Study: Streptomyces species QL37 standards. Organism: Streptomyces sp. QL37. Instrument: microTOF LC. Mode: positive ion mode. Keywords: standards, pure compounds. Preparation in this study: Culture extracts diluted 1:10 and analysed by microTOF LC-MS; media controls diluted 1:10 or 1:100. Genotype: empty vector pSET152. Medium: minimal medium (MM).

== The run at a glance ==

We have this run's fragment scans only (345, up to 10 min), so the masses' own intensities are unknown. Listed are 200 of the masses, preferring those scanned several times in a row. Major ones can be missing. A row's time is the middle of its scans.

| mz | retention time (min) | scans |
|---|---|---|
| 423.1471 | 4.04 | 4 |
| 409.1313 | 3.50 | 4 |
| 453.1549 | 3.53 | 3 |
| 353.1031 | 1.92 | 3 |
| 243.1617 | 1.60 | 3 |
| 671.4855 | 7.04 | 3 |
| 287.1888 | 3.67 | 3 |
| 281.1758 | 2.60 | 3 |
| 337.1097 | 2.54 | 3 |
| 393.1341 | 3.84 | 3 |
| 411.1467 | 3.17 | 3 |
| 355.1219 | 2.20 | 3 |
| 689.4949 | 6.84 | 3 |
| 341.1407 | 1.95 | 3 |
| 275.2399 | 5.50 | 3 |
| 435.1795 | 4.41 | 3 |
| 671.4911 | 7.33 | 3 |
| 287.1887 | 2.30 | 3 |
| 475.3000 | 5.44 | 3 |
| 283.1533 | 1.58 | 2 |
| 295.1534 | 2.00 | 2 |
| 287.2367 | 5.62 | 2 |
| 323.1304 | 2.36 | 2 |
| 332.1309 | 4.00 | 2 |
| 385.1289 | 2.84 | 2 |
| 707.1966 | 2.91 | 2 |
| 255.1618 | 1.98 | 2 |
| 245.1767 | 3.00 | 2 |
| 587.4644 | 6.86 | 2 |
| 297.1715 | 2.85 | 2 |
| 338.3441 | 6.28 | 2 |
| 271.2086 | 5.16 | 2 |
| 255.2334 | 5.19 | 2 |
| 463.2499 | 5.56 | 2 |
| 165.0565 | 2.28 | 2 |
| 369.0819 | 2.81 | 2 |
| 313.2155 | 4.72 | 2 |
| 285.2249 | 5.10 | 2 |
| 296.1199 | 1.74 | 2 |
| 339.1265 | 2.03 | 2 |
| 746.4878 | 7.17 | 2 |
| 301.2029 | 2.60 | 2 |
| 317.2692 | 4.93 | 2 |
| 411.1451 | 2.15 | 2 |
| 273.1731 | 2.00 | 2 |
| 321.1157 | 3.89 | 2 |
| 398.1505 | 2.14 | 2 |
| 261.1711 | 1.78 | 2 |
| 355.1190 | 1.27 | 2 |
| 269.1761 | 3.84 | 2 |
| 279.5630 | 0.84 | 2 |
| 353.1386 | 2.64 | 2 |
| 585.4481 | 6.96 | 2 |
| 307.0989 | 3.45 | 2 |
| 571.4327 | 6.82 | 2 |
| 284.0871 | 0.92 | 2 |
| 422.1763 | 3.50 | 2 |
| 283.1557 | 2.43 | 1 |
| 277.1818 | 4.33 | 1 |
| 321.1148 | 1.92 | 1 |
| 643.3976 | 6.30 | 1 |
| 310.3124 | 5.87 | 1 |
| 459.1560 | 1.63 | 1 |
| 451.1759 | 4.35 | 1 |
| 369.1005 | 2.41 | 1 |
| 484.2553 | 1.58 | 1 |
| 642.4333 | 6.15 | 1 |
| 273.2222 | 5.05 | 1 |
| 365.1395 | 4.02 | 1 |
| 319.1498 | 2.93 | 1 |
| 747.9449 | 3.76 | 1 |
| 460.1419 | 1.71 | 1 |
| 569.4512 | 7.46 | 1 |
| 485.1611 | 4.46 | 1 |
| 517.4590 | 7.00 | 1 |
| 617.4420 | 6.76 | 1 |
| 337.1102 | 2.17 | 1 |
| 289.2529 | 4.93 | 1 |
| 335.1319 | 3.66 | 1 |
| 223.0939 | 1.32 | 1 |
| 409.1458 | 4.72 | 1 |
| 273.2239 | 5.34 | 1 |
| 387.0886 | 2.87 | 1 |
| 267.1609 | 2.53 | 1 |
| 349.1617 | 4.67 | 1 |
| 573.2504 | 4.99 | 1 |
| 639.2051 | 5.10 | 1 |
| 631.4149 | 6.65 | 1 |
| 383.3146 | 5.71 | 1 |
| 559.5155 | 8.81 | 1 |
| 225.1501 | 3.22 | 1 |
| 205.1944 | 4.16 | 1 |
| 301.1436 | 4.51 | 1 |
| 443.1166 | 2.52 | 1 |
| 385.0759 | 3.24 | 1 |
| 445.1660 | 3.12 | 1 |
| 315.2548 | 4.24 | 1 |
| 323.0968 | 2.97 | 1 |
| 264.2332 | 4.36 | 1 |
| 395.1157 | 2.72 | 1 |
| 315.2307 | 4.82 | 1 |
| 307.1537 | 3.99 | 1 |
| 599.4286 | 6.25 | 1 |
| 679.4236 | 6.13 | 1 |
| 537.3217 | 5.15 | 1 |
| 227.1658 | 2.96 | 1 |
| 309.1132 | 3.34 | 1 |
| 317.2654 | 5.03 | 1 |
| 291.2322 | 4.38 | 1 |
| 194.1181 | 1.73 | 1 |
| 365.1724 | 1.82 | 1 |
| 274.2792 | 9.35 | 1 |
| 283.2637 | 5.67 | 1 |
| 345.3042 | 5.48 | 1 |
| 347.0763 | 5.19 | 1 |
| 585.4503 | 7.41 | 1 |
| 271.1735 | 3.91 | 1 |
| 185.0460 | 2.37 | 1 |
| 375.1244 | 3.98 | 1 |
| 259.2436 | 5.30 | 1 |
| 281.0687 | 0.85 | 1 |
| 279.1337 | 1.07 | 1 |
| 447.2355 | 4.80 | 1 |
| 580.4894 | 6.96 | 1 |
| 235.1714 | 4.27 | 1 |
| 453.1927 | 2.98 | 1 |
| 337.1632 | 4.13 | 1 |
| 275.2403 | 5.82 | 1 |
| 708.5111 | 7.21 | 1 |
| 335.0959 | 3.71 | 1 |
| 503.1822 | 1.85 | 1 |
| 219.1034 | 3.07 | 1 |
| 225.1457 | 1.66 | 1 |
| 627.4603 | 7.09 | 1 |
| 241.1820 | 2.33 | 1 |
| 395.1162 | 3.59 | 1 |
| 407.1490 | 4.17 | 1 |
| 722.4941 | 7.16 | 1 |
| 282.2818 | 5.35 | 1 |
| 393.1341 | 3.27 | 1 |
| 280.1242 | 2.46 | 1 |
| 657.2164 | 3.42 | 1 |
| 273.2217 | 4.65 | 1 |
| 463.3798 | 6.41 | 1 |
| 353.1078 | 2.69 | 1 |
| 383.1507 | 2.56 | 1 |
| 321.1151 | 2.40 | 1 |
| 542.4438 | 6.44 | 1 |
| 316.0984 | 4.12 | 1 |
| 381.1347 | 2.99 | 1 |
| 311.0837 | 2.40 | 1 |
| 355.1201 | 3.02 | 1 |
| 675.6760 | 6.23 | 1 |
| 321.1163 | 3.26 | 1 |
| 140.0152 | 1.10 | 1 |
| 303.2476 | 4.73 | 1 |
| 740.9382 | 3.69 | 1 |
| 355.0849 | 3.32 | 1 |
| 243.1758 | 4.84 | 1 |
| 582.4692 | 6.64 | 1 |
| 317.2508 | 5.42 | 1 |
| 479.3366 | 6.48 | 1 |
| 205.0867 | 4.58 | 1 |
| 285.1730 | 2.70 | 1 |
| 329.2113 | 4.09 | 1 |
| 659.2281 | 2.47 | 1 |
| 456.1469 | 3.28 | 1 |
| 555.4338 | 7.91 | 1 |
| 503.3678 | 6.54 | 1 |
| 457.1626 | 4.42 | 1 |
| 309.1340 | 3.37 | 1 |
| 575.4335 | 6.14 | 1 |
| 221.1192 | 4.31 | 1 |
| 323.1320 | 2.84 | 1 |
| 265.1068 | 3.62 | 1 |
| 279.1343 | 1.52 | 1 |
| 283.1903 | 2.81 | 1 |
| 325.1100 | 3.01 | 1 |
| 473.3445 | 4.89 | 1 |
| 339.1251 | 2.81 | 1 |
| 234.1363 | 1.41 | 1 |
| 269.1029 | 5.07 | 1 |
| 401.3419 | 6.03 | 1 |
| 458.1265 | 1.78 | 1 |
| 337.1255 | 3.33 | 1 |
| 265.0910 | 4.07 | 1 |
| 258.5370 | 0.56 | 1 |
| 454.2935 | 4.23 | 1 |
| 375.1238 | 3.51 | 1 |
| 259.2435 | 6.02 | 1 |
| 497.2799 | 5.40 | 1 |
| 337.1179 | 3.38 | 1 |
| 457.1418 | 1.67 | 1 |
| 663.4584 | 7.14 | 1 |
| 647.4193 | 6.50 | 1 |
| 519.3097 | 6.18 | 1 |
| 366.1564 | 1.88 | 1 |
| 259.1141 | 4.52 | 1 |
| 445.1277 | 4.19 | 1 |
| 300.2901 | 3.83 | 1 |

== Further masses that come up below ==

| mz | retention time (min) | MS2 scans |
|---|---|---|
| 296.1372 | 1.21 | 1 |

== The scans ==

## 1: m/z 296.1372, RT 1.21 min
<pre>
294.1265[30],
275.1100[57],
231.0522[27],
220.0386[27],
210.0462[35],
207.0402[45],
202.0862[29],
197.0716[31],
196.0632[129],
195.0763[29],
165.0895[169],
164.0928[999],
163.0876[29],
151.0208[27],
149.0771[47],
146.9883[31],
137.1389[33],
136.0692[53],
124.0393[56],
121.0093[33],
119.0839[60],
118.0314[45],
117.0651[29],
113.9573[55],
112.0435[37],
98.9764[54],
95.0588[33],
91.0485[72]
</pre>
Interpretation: [M+H]+ of C12H17N5O4; a weak lead is N6,N6-Dimethyladenosine, CN(C)c1ncnc2c1ncn2C1OC(CO)C(O)C1O or something close to it. A better scan would help confirm this.
Peaks:
  m/z 207.0402 C9H7N2O4+ (C3H11N3 lost)
  m/z 196.0632 C10H6N5+
  m/z 164.0928 C7H10N5+ (C5H8O4 lost)
  m/z 124.0393 C6H6NO2+ (C6H12N4O2 lost)
  m/z 119.0839 C9H11+ (C3H7N5O4 lost)
  m/z 91.0485 C2H7N2O2+
Structure candidates for C12H17N5O4 [M+H]+, most likely first:
  N6,N6-Dimethyladenosine, CN(C)c1ncnc2c1ncn2C1OC(CO)C(O)C1O: 26%
  n6-ethyladenosine, CCNc1ncnc2c1ncn2C1OC(CO)C(O)C1O: 3%
  other: 71%

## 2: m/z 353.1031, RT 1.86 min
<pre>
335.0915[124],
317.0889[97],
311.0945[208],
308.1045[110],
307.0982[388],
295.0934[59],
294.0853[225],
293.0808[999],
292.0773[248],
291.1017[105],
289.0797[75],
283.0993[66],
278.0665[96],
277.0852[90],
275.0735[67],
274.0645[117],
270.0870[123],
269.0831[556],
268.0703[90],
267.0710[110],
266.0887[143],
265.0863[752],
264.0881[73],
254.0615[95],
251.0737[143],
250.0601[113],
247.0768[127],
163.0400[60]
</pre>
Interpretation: [M+H]+ of C20H16O6; a weak lead is COc1cccc2c1C(=O)c1c(O)cc3c(c1C2=O)C(=O)CC(C)(O)C3 or something close to it.
Peaks:
  m/z 335.0915 C20H15O5+ (H2O lost)
  m/z 311.0945 C18H15O5+ (C2H2O lost)
  m/z 307.0982 C19H15O4+ (CH2O2 lost)
  m/z 295.0934 C18H15O4+ (C2H2O2 lost)
  m/z 293.0808 C18H13O4+ (C2H4O2 lost)
  m/z 291.1017 C19H15O3+ (CH2O3 lost)
  m/z 283.0993 C17H15O4+ (C3H2O2 lost)
  m/z 277.0852 C18H13O3+ (C2H4O3 lost)
  m/z 275.0735 C18H11O3+ (C2H6O3 lost)
  m/z 269.0831 C16H13O4+ (C4H4O2 lost)
  m/z 265.0863 C17H13O3+ (C3H4O3 lost)
  m/z 247.0768 C17H11O2+ (C3H6O4 lost)
  m/z 163.0400 C9H7O3+ (C11H10O3 lost)
Structure candidates for C20H16O6 [M+H]+, most likely first:
  COc1cccc2c1C(=O)c1c(O)cc3c(c1C2=O)C(=O)CC(C)(O)C3: 10%
  other: 90%

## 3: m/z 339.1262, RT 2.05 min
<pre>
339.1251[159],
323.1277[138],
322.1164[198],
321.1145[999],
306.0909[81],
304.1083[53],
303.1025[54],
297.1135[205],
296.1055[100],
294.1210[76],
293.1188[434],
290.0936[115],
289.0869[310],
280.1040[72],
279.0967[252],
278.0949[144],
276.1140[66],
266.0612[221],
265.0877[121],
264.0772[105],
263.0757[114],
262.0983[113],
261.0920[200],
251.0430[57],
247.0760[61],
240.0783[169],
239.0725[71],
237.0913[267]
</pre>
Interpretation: C20H19O5+; most likely C20H18O5 as [M+H]+. No structure assigned.
Peaks:
  m/z 339.1251 C20H19O5+ precursor
  m/z 321.1145 C20H17O4+ (H2O lost)
  m/z 303.1025 C20H15O3+ (2 H2O lost)
  m/z 297.1135 C18H17O4+ (C2H2O lost)
  m/z 293.1188 C19H17O3+ (CH2O2 lost)
  m/z 289.0869 C19H13O3+
  m/z 265.0877 C17H13O3+ (C3H6O2 lost)
  m/z 261.0920 C18H13O2+ (C2H6O3 lost)
  m/z 247.0760 C17H11O2+ (C3H8O3 lost)
  m/z 239.0725 C15H11O3+ (C5H8O2 lost)
  m/z 237.0913 C16H13O2+ (C4H6O3 lost)
Structure candidates for C20H18O5 [M+H]+, most likely first:
  COc1cccc2c1C1Oc3ccc4c(c3C2O1)C(=O)CC(C)(O)C4: 4%
  12-deoxo-12-hydroxy-8-O-methyltetrangomycin, COc1cccc2c1C(=O)c1ccc3c(c1C2O)C(=O)CC(C)(O)C3: 3%
  Donghaecyclinone A, COc1cccc2c1C1Oc3ccc4c(c3C2O1)C(=O)CC(C)C4O: 3%
  other: 90%

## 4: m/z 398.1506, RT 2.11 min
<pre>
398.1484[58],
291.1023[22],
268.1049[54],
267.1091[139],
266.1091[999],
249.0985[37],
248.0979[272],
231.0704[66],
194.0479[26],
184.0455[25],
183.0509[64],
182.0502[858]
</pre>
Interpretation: Tentatively 2-Methylthioribosyl-trans-zeatin, CSc1nc(NCC=C(C)CO)c2ncn(C3OC(CO)C(O)C3O)c2n1 (C16H23N5O5S, [M+H]+).
Peaks:
  m/z 398.1484 C16H24N5O5S+ precursor
  m/z 266.1091 C11H16N5OS+ (C5H8O4 lost)
Structure candidates for C16H23N5O5S [M+H]+, most likely first:
  2-Methylthioribosyl-trans-zeatin, CSc1nc(NCC=C(C)CO)c2ncn(C3OC(CO)C(O)C3O)c2n1: 69%
  other: 31%

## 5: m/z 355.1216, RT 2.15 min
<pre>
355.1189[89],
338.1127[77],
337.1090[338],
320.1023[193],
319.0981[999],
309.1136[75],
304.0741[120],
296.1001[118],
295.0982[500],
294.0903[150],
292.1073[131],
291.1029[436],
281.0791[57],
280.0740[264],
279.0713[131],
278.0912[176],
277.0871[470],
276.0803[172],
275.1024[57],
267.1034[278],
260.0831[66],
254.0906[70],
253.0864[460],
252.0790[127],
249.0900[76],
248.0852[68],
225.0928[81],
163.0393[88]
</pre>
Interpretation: C20H19O6+; most likely C20H18O6 as [M+H]+. No structure assigned.
Peaks:
  m/z 355.1189 C20H19O6+ precursor
  m/z 337.1090 C20H17O5+ (H2O lost)
  m/z 319.0981 C20H15O4+ (2 H2O lost)
  m/z 309.1136 C19H17O4+ (CH2O2 lost)
  m/z 295.0982 C18H15O4+ (C2H4O2 lost)
  m/z 291.1029 C19H15O3+ (CH2O2 + H2O lost)
  m/z 277.0871 C18H13O3+ (C2H6O3 lost)
  m/z 267.1034 C17H15O3+ (C3H4O3 lost)
  m/z 253.0864 C16H13O3+ (C4H6O3 lost)
  m/z 249.0900 C17H13O2+ (C3H6O4 lost)
  m/z 225.0928 C15H13O2+ (C5H6O4 lost)
  m/z 163.0393 C9H7O3+ (C11H12O3 lost)

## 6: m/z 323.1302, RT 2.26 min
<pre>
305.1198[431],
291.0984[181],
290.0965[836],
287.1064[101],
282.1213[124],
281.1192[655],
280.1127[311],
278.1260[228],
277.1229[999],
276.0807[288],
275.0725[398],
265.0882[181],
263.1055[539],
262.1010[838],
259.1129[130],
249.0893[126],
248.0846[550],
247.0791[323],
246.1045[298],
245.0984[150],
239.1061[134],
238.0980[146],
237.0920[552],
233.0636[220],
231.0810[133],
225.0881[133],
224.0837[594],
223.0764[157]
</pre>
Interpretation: C20H19O4+; most likely C20H18O4 as [M+H]+. No structure assigned.
Peaks:
  m/z 305.1198 C20H17O3+ (H2O lost)
  m/z 287.1064 C20H15O2+ (2 H2O lost)
  m/z 281.1192 C18H17O3+ (C2H2O lost)
  m/z 277.1229 C19H17O2+ (CH2O2 lost)
  m/z 275.0725 C18H11O3+
  m/z 265.0882 C17H13O3+ (C3H6O lost)
  m/z 263.1055 C18H15O2+ (C2H4O2 lost)
  m/z 259.1129 C19H15O+ (CH2O2 + H2O lost)
  m/z 245.0984 C18H13O+ (C2H6O3 lost)
  m/z 239.1061 C16H15O2+ (C4H4O2 lost)
  m/z 237.0920 C16H13O2+ (C4H6O2 lost)
  m/z 231.0810 C17H11O+ (C3H8O3 lost)
  m/z 223.0764 C15H11O2+ (C5H8O2 lost)

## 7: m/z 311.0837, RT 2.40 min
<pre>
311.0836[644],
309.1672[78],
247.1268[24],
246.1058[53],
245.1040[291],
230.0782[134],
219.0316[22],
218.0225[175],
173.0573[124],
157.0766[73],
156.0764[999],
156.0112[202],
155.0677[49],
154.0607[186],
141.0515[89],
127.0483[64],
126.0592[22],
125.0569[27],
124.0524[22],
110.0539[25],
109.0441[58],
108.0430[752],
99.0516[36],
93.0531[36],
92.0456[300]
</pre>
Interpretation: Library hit: Sulfadimethoxine; C12H14N4O4S; [M+H]+; c1cc(S(=O)(=O)Nc2cc(OC)nc(OC)n2)ccc1N.
Peaks:
  m/z 311.0836 C12H15N4O4S+ precursor
  m/z 245.1040 C12H13N4O2+ (H2O2S lost)
  m/z 218.0225 C6H8N3O4S+ (C6H7N lost)
  m/z 173.0573 C6H9N2O4+ (C6H6N2S lost)
  m/z 156.0764 C6H10N3O2+ (C6H5NO2S lost)
  m/z 156.0112 C6H6NO2S+ (C6H9N3O2 lost)
  m/z 154.0607 C6H8N3O2+ (C6H7NO2S lost)
  m/z 127.0483 C5H7N2O2+ (C7H8N2O2S lost)
  m/z 125.0569 C2H9N2O4+ (C10H6N2S lost)

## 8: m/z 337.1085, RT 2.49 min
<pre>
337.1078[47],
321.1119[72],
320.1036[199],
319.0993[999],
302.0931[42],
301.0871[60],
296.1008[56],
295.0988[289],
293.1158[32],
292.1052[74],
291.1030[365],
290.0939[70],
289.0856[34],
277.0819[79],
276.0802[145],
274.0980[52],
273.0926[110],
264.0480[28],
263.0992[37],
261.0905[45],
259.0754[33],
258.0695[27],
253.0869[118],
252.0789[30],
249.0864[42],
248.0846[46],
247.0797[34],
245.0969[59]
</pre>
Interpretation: Level 2: 3-hydroxy-8-methoxy-3-methyl-2,4-dihydrobenzo[a]anthracene-1,7,12-trione | C20H16O5 | [M+H]+ | COc1cccc2c1C(=O)c1ccc3c(c1C2=O)C(=O)CC(C)(O)C3. Class: Phenylpropanoids and polyketides / Angucyclines.
Peaks:
  m/z 337.1078 C20H17O5+ precursor
  m/z 319.0993 C20H15O4+ (H2O lost)
  m/z 301.0871 C20H13O3+ (2 H2O lost)
  m/z 295.0988 C18H15O4+ (C2H2O lost)
  m/z 291.1030 C19H15O3+ (CH2O2 lost)
  m/z 273.0926 C19H13O2+ (CH2O2 + H2O lost)
  m/z 261.0905 C18H13O2+ (C2H4O3 lost)
  m/z 259.0754 C18H11O2+ (C2H6O3 lost)
  m/z 253.0869 C16H13O3+ (C4H4O2 lost)
  m/z 245.0969 C18H13O+ (C2H4O4 lost)

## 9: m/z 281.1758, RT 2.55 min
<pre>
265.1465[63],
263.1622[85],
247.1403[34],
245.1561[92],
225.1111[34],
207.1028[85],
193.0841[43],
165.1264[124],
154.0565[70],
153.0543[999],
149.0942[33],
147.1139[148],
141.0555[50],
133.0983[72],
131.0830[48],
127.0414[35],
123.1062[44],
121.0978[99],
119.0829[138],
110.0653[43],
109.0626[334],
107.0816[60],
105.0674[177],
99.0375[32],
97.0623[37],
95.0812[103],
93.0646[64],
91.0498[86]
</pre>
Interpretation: C16H25O4+; most likely C16H24O4 as [M+H]+. No structure assigned.
Peaks:
  m/z 265.1465 C15H21O4+ (CH4 lost)
  m/z 263.1622 C16H23O3+ (H2O lost)
  m/z 245.1561 C16H21O2+ (2 H2O lost)
  m/z 207.1028 C12H15O3+ (C4H10O lost)
  m/z 193.0841 C11H13O3+ (C5H12O lost)
  m/z 165.1264 C11H17O+ (C5H8O3 lost)
  m/z 153.0543 C8H9O3+ (C8H16O lost)
  m/z 141.0555 C7H9O3+ (C9H16O lost)
Structure candidates for C16H24O4 [M+H]+, most likely first:
  Myxostiolide, C=C1CC(CCCCCCC)OC2OC(=O)C(OC)=C12: 15%
  Fusarester D, CCC(CO)CC(C)C=C(C)c1cc(=O)cc(OC)o1: 7%
  other: 78%

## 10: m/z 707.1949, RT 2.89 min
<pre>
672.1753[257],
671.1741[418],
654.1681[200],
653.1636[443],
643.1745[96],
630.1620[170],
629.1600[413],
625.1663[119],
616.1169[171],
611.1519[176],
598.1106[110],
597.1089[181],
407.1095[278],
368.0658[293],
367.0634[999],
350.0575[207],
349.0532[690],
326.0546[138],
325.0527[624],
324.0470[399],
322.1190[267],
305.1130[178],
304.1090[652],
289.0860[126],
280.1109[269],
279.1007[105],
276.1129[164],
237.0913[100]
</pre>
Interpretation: Tentatively Thioangucycline C, COc1cccc2c1C(=O)c1c(Sc3cc4c(c5c3C(O)c3c(OC)cccc3C5O)C(=O)CC(C)(O)C4)cc3c(c1C2=O)C(=O)CC(C)(O)C3 (C40H34O10S, [M+H]+).
Peaks:
  m/z 671.1741 C40H31O8S+ (2 H2O lost)
  m/z 653.1636 C40H29O7S+ (3 H2O lost)
  m/z 643.1745 C39H31O7S+ (CH2O2 + H2O lost)
  m/z 629.1600 C38H29O7S+ (C2H6O3 lost)
  m/z 625.1663 C39H29O6S+
  m/z 611.1519 C38H27O6S+
  m/z 279.1007 C18H15O3+
  m/z 237.0913 C16H13O2+
Structure candidates for C40H34O10S [M+H]+, most likely first:
  Thioangucycline C, COc1cccc2c1C(=O)c1c(Sc3cc4c(c5c3C(O)c3c(OC)cccc3C5O)C(=O)CC(C)(O)C4)cc3c(c1C2=O)C(=O)CC(C)(O)C3: 57%
  other: 43%

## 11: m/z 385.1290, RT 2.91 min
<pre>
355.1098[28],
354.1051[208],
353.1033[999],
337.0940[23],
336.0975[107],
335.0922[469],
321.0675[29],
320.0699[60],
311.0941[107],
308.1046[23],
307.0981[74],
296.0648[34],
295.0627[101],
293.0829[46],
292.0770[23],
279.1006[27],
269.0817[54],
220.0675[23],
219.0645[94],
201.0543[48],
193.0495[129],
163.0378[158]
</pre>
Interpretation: C21H21O7+; most likely C21H20O7 as [M+H]+. No structure assigned.
Peaks:
  m/z 353.1033 C20H17O6+ (CH4O lost)
  m/z 335.0922 C20H15O5+
  m/z 311.0941 C18H15O5+ (C3H6O2 lost)
  m/z 307.0981 C19H15O4+ (C2H6O3 lost)
  m/z 295.0627 C17H11O5+ (C4H10O2 lost)
  m/z 293.0829 C18H13O4+ (C3H8O3 lost)
  m/z 269.0817 C16H13O4+ (C5H8O3 lost)
  m/z 219.0645 C12H11O4+ (C9H10O3 lost)
  m/z 201.0543 C12H9O3+ (C9H12O4 lost)
  m/z 193.0495 C10H9O4+ (C11H12O3 lost)
  m/z 163.0378 C9H7O3+

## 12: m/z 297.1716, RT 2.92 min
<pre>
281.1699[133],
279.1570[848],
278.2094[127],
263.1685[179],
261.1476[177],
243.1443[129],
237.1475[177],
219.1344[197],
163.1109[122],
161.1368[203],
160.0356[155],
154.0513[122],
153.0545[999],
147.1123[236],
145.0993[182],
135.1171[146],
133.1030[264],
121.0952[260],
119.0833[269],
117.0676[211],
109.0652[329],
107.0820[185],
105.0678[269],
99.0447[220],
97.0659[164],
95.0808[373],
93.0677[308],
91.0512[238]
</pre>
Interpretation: C16H25O5+; most likely C16H24O5 as [M+H]+. No structure assigned.
Peaks:
  m/z 279.1570 C16H23O4+ (H2O lost)
  m/z 261.1476 C16H21O3+ (2 H2O lost)
  m/z 237.1475 C14H21O3+ (C2H4O2 lost)
  m/z 163.1109 C11H15O+ (C5H10O4 lost)
  m/z 153.0545 C8H9O3+ (C8H16O2 lost)
  m/z 145.0993 C11H13+ (C5H12O5 lost)
  m/z 135.1171 C10H15+ (C6H10O5 lost)
  m/z 133.1030 C10H13+ (C6H12O5 lost)
  m/z 109.0652 C7H9O+ (C9H16O4 lost)
  m/z 99.0447 C5H7O2+ (C11H18O3 lost)
  m/z 97.0659 C6H9O+
Structure candidates for C16H24O5 [M+H]+, most likely first:
  CCC1C(=O)OC2OC3(C)CCC4C(C)CCC1C24OO3: 31%
  CC1CCC2C(C)(C)C(=O)OC3OC4(C)CCC1C32OO4: 7%
  CCCC12CCC3C(C)CCC4CC(=O)OC(O1)C43OO2: 6%
  other: 56%

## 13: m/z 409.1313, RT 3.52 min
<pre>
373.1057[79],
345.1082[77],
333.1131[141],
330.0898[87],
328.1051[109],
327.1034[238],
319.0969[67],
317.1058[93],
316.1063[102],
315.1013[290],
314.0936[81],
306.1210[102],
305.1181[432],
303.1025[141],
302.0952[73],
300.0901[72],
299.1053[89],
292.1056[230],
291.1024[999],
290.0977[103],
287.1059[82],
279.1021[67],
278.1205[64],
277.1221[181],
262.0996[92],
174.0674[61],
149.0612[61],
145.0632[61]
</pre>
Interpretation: C23H21O7+; most likely C23H20O7 as [M+H]+. No structure assigned.
Peaks:
  m/z 373.1057 C23H17O5+ (2 H2O lost)
  m/z 345.1082 C22H17O4+ (CH2O2 + H2O lost)
  m/z 333.1131 C21H17O4+ (C2H4O3 lost)
  m/z 327.1034 C22H15O3+
  m/z 319.0969 C20H15O4+ (C3H6O3 lost)
  m/z 315.1013 C21H15O3+ (C2H6O4 lost)
  m/z 305.1181 C20H17O3+ (C3H4O4 lost)
  m/z 303.1025 C20H15O3+ (C3H6O4 lost)
  m/z 299.1053 C21H15O2+ (C2H6O5 lost)
  m/z 291.1024 C19H15O3+ (C4H6O4 lost)
  m/z 287.1059 C20H15O2+ (C3H6O5 lost)
  m/z 279.1021 C18H15O3+ (C5H6O4 lost)
  m/z 277.1221 C19H17O2+ (C4H4O5 lost)
  m/z 149.0612 C9H9O2+
  m/z 145.0632 C10H9O+

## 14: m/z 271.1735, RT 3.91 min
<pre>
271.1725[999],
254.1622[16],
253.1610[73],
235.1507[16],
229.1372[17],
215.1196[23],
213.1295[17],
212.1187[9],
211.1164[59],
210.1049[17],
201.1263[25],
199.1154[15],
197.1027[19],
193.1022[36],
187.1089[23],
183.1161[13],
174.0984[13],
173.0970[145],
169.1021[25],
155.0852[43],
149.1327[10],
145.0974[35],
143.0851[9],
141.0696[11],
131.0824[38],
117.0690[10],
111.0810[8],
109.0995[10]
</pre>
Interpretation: Tentatively Trenbolone, CC12C=CC3=C4CCC(=O)C=C4CCC3C1CCC2O (C18H22O2, [M+H]+).
Peaks:
  m/z 253.1610 C18H21O+ (H2O lost)
  m/z 235.1507 C18H19+ (2 H2O lost)
  m/z 213.1295 C15H17O+ (C3H6O lost)
  m/z 201.1263 C14H17O+ (C4H6O lost)
  m/z 193.1022 C15H13+
  m/z 183.1161 C14H15+ (C4H8O2 lost)
  m/z 173.0970 C12H13O+ (C6H10O lost)
  m/z 169.1021 C13H13+ (C5H10O2 lost)
  m/z 155.0852 C12H11+ (C6H12O2 lost)
  m/z 149.1327 C11H17+ (C7H6O2 lost)
  m/z 143.0851 C11H11+ (C7H12O2 lost)
  m/z 141.0696 C11H9+ (C7H14O2 lost)
  m/z 117.0690 C9H9+ (C9H14O2 lost)
  m/z 111.0810 C7H11O+ (C11H12O lost)
  m/z 109.0995 C8H13+ (C10H10O2 lost)
Structure candidates for C18H22O2 [M+H]+, most likely first:
  Trenbolone, CC12C=CC3=C4CCC(=O)C=C4CCC3C1CCC2O: 58%
  Dienedione, CC12CCC3=C4CCC(=O)C=C4CCC3C1CCC2=O: 5%
  other: 37%

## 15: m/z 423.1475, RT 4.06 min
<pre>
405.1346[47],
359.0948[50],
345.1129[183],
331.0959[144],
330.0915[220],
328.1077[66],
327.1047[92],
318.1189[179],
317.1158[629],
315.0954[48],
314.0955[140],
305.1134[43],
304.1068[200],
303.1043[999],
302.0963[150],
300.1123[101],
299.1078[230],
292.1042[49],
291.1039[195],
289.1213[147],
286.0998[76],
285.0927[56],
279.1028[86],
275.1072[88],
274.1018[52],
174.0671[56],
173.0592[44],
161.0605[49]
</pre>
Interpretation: C24H23O7+; most likely C24H22O7 as [M+H]+. No structure assigned.
Peaks:
  m/z 405.1346 C24H21O6+ (H2O lost)
  m/z 359.0948 C22H15O5+
  m/z 345.1129 C22H17O4+ (C2H6O3 lost)
  m/z 331.0959 C21H15O4+ (C3H8O3 lost)
  m/z 327.1047 C22H15O3+
  m/z 317.1158 C21H17O3+ (C3H6O4 lost)
  m/z 303.1043 C20H15O3+ (C4H8O4 lost)
  m/z 299.1078 C21H15O2+ (C3H8O5 lost)
  m/z 291.1039 C19H15O3+ (C5H8O4 lost)
  m/z 289.1213 C20H17O2+ (C4H6O5 lost)
  m/z 285.0927 C20H13O2+ (C4H10O5 lost)
  m/z 279.1028 C18H15O3+ (C6H8O4 lost)
  m/z 275.1072 C19H15O2+ (C5H8O5 lost)
  m/z 173.0592 C11H9O2+
  m/z 161.0605 C10H9O2+

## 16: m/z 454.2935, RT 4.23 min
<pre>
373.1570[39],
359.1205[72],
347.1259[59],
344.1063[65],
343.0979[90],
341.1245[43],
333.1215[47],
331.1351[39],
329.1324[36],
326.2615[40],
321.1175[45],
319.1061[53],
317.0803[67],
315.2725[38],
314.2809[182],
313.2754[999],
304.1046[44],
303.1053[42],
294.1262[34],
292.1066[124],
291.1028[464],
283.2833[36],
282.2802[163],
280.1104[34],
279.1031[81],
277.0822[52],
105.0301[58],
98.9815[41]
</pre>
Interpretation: Lipid: LPE 16:0 (C21H44NO7P, [M+H]+).
Peaks:
  m/z 313.2754 C19H37O3+ (C2H8NO4P lost)
  m/z 282.2802 C18H36NO+ (C3H9O6P lost)

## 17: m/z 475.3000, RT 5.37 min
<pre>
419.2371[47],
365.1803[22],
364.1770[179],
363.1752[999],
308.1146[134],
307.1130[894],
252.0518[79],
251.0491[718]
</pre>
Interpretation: C28H44O4P+; most likely C28H43O4P as [M+H]+. No structure assigned.

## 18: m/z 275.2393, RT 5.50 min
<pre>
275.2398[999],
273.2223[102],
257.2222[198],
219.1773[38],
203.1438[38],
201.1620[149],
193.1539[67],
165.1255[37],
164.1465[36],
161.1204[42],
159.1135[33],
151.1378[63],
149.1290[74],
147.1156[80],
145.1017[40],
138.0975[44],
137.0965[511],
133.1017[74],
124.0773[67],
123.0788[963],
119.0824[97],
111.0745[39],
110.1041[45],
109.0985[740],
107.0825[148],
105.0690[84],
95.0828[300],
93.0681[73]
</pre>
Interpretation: C19H31O+; most likely C19H30O as [M+H]+. No structure assigned. Likely class: Prenol lipids.
Peaks:
  m/z 275.2398 C19H31O+ precursor
  m/z 201.1620 C15H21+ (C4H10O lost)
  m/z 147.1156 C11H15+ (C8H16O lost)
  m/z 145.1017 C11H13+ (C8H18O lost)
  m/z 137.0965 C9H13O+ (C10H18 lost)
  m/z 133.1017 C10H13+ (C9H18O lost)
  m/z 123.0788 C8H11O+ (C11H20 lost)
  m/z 105.0690 C8H9+ (C11H22O lost)
  m/z 93.0681 C7H9+ (C12H22O lost)
Structure candidates for C19H30O [M+H]+, most likely first:
  Androstenol, CC12C=CCC1C1CCC3CC(O)CCC3(C)C1CC2: 33%
  other: 67%

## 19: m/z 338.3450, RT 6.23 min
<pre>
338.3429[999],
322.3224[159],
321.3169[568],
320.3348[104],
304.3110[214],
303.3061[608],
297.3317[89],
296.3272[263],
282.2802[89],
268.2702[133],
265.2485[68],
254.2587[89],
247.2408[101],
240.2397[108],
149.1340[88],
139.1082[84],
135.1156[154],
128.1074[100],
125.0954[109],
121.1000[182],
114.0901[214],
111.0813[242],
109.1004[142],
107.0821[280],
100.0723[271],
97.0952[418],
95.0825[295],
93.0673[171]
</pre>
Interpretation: Tentatively the lipid FA 22:1 amide (C22H43NO, [M+H]+).
Peaks:
  m/z 338.3429 C22H44NO+ precursor
  m/z 321.3169 C22H41O+ (NH3 lost)
  m/z 320.3348 C22H42N+ (H2O lost)
  m/z 303.3061 C22H39+ (H2O + NH3 lost)
  m/z 282.2802 C18H36NO+ (C4H8 lost)
  m/z 149.1340 C11H17+
  m/z 135.1156 C10H15+
  m/z 128.1074 C7H14NO+
  m/z 125.0954 C8H13O+
  m/z 121.1000 C9H13+
  m/z 114.0901 C6H12NO+
  m/z 111.0813 C7H11O+
  m/z 109.1004 C8H13+

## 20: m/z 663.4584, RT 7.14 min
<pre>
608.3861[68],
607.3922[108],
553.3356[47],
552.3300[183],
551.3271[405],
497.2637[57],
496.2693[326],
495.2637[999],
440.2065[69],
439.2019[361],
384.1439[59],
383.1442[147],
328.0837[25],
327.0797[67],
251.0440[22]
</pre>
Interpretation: Tris(2,4-di-tert-butylphenyl)phosphate, C42H63O4P, [M+H]+, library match (level 2). SMILES CC(C)(C)c1ccc(OP(=O)(Oc2ccc(C(C)(C)C)cc2C(C)(C)C)Oc2ccc(C(C)(C)C)cc2C(C)(C)C)c(C(C)(C)C)c1.
Peaks:
  m/z 607.3922 C38H56O4P+ (C4H8 lost)
  m/z 551.3271 C34H48O4P+ (C8H16 lost)
  m/z 495.2637 C30H40O4P+ (C12H24 lost)
  m/z 439.2019 C26H32O4P+
  m/z 383.1442 C22H24O4P+

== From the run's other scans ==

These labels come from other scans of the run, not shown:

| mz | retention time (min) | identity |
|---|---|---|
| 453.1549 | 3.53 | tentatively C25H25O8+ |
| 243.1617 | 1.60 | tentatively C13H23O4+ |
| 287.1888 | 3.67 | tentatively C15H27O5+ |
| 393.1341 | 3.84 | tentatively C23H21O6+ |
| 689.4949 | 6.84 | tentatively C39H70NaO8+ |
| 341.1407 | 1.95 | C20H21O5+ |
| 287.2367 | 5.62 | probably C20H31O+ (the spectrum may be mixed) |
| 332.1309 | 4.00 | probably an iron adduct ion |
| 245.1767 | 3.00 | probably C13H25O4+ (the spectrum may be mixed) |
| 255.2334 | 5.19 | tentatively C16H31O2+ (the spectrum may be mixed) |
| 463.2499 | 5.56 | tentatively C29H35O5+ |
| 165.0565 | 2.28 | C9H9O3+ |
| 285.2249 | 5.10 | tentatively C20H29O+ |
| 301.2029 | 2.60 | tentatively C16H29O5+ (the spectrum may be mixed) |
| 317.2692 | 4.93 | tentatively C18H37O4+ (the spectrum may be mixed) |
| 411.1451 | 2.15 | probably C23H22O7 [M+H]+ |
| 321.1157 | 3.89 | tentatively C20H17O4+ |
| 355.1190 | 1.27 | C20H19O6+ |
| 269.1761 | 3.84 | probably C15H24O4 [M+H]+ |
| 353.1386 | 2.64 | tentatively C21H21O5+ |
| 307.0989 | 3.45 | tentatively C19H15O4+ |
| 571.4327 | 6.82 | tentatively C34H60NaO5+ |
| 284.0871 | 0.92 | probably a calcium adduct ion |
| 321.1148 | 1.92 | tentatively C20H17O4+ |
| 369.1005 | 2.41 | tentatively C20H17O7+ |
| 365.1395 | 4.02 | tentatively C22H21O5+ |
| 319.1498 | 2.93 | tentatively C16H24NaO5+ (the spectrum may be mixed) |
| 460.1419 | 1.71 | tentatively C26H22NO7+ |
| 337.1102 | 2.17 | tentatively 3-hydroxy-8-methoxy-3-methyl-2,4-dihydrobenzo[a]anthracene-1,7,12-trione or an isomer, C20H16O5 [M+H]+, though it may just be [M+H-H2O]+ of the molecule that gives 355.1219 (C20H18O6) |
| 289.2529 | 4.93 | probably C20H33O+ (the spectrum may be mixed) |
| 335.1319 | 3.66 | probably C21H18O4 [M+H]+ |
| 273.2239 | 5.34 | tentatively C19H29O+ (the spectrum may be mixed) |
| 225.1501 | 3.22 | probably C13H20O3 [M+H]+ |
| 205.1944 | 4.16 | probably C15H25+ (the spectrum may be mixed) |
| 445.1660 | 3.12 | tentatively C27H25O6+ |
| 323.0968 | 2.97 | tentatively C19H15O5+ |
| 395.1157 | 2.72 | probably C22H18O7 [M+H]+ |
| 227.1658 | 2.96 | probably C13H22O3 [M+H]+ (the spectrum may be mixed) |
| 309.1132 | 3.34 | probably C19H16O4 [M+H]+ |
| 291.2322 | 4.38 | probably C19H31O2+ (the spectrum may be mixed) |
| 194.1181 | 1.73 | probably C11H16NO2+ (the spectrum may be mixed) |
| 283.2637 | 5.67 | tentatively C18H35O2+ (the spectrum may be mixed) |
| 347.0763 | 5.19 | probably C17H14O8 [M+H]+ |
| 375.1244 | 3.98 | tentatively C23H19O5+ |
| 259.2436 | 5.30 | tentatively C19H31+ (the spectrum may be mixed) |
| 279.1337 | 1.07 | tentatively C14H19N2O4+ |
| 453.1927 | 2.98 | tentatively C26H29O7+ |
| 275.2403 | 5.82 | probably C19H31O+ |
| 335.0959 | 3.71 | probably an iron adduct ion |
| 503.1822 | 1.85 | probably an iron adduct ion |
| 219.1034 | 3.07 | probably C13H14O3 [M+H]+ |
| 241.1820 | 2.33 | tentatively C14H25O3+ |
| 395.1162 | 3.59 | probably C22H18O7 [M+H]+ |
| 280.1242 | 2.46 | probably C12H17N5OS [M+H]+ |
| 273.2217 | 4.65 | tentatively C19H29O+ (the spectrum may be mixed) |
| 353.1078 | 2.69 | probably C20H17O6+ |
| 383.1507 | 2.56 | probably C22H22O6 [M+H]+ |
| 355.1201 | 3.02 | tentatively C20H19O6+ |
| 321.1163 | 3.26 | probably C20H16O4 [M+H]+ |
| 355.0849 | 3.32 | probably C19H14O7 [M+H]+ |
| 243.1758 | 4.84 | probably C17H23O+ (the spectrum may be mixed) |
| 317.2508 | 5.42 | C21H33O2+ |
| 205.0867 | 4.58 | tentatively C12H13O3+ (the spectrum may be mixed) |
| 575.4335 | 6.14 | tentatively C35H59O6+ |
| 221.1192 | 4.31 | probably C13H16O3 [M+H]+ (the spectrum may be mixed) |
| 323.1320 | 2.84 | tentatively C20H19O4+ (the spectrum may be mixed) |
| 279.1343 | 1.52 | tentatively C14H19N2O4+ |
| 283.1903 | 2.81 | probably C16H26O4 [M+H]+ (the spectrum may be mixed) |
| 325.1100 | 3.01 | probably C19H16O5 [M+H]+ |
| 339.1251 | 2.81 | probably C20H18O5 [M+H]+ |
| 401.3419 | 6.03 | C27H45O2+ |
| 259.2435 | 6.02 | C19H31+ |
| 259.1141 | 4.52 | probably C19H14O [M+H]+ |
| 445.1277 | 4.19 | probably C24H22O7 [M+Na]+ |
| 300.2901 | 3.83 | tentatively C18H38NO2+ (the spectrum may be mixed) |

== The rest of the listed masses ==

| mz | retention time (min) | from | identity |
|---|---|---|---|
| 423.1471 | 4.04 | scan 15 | probably C24H22O7 [M+H]+ |
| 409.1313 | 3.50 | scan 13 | probably C23H20O7 [M+H]+ |
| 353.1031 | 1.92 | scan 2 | tentatively COc1cccc2c1C(=O)c1c(O)cc3c(c1C2=O)C(=O)CC(C)(O)C3 or an isomer, C20H16O6 [M+H]+ |
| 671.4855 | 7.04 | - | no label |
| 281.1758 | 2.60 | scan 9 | probably C16H24O4 [M+H]+ |
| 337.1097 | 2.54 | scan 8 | putatively 3-hydroxy-8-methoxy-3-methyl-2,4-dihydrobenzo[a]anthracene-1,7,12-trione, C20H16O5 [M+H]+ |
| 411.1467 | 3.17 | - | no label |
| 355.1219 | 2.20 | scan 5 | probably C20H18O6 [M+H]+ |
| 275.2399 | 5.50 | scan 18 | probably C19H30O [M+H]+ |
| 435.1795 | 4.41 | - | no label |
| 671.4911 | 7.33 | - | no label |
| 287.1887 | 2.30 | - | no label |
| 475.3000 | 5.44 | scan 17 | probably C28H43O4P [M+H]+ |
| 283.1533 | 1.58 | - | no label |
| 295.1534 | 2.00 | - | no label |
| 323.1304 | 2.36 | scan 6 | probably C20H18O4 [M+H]+ |
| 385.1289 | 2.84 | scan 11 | probably C21H20O7 [M+H]+ |
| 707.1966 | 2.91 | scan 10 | tentatively Thioangucycline C, C40H34O10S [M+H]+ |
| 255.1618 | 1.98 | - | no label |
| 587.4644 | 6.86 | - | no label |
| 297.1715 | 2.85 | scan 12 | probably C16H24O5 [M+H]+ |
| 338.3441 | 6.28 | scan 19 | tentatively FA 22:1 amide, C22H43NO [M+H]+, usually a lab contaminant |
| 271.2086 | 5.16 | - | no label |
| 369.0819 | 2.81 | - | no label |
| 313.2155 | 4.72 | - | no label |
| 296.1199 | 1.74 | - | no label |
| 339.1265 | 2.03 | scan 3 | probably C20H18O5 [M+H]+ |
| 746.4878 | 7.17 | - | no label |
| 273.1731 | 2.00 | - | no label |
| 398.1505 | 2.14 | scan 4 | tentatively 2-Methylthioribosyl-trans-zeatin, C16H23N5O5S [M+H]+ |
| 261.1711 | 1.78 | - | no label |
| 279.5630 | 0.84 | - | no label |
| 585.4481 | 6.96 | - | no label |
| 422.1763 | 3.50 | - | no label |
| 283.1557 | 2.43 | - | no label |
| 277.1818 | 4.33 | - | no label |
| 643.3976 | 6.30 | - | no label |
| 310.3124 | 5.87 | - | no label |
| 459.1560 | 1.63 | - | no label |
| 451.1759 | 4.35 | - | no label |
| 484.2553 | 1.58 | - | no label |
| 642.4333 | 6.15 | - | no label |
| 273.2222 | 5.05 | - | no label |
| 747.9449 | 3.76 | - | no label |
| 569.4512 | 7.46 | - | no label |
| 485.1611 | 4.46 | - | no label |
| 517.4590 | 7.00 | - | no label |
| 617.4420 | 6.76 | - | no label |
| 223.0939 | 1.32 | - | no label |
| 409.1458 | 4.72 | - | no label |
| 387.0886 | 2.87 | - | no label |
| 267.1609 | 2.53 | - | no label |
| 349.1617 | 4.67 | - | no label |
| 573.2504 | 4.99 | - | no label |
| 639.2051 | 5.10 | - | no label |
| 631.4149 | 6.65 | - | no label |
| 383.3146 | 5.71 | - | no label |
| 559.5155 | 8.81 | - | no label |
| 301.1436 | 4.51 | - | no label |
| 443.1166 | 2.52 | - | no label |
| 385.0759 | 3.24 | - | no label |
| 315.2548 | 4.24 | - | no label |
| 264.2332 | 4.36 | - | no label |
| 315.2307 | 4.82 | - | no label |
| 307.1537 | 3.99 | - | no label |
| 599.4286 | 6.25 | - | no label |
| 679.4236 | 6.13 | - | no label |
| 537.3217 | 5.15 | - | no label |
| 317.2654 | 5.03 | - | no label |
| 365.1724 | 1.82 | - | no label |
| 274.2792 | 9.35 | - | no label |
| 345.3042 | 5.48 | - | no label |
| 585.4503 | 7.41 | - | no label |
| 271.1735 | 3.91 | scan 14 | tentatively Trenbolone, C18H22O2 [M+H]+ |
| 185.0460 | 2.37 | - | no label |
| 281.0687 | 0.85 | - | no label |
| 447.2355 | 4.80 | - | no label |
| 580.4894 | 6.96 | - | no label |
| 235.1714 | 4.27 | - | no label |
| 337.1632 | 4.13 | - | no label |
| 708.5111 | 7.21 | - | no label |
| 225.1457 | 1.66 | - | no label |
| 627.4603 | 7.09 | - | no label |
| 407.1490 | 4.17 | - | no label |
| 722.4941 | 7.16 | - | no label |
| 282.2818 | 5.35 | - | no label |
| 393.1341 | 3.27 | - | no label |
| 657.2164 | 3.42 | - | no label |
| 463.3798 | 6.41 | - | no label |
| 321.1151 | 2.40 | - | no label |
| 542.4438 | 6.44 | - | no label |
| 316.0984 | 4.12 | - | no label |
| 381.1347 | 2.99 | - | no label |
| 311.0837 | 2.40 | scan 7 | putatively Sulfadimethoxine, C12H14N4O4S [M+H]+, often an added standard |
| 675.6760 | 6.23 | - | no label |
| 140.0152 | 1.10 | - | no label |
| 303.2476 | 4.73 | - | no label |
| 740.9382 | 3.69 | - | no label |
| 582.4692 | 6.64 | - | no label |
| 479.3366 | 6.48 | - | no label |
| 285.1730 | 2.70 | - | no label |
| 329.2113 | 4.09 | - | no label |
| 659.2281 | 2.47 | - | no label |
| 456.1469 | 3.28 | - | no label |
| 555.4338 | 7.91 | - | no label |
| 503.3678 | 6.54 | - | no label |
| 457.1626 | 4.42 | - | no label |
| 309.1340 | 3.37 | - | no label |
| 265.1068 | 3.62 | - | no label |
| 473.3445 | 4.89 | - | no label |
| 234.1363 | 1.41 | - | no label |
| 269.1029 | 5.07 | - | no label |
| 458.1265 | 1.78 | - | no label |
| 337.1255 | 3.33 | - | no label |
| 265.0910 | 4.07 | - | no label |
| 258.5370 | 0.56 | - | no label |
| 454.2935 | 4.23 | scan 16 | LPE 16:0, C21H44NO7P [M+H]+ |
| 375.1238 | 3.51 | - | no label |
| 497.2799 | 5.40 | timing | probably [M+Na]+ of the molecule that gives 475.3000 (C28H43O4P) |
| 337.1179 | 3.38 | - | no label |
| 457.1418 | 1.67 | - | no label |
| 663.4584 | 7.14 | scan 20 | putatively Tris(2,4-di-tert-butylphenyl)phosphate, C42H63O4P [M+H]+, usually a lab contaminant |
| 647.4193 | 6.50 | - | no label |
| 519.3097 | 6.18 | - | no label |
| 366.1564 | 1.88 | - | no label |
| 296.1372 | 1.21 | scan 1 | tentatively N6,N6-Dimethyladenosine or an isomer, C12H17N5O4 [M+H]+ |

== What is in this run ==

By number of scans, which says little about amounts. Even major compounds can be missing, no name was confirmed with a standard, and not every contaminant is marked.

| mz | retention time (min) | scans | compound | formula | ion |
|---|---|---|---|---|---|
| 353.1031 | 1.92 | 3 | tentatively COc1cccc2c1C(=O)c1c(O)cc3c(c1C2=O)C(=O)CC(C)(O)C3 or an isomer | C20H16O6 | [M+H]+ |
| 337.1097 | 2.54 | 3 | putatively 3-hydroxy-8-methoxy-3-methyl-2,4-dihydrobenzo[a]anthracene-1,7,12-trione | C20H16O5 | [M+H]+ |
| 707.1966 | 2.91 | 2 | tentatively Thioangucycline C | C40H34O10S | [M+H]+ |
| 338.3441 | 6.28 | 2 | tentatively FA 22:1 amide, usually a lab contaminant | C22H43NO | [M+H]+ |
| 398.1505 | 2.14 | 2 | tentatively 2-Methylthioribosyl-trans-zeatin | C16H23N5O5S | [M+H]+ |
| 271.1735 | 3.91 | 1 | tentatively Trenbolone | C18H22O2 | [M+H]+ |
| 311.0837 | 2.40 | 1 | putatively Sulfadimethoxine, often an added standard | C12H14N4O4S | [M+H]+ |
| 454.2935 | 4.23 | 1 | LPE 16:0 | C21H44NO7P | [M+H]+ |
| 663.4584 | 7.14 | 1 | putatively Tris(2,4-di-tert-butylphenyl)phosphate, usually a lab contaminant | C42H63O4P | [M+H]+ |
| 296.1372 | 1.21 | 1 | tentatively N6,N6-Dimethyladenosine or an isomer | C12H17N5O4 | [M+H]+ |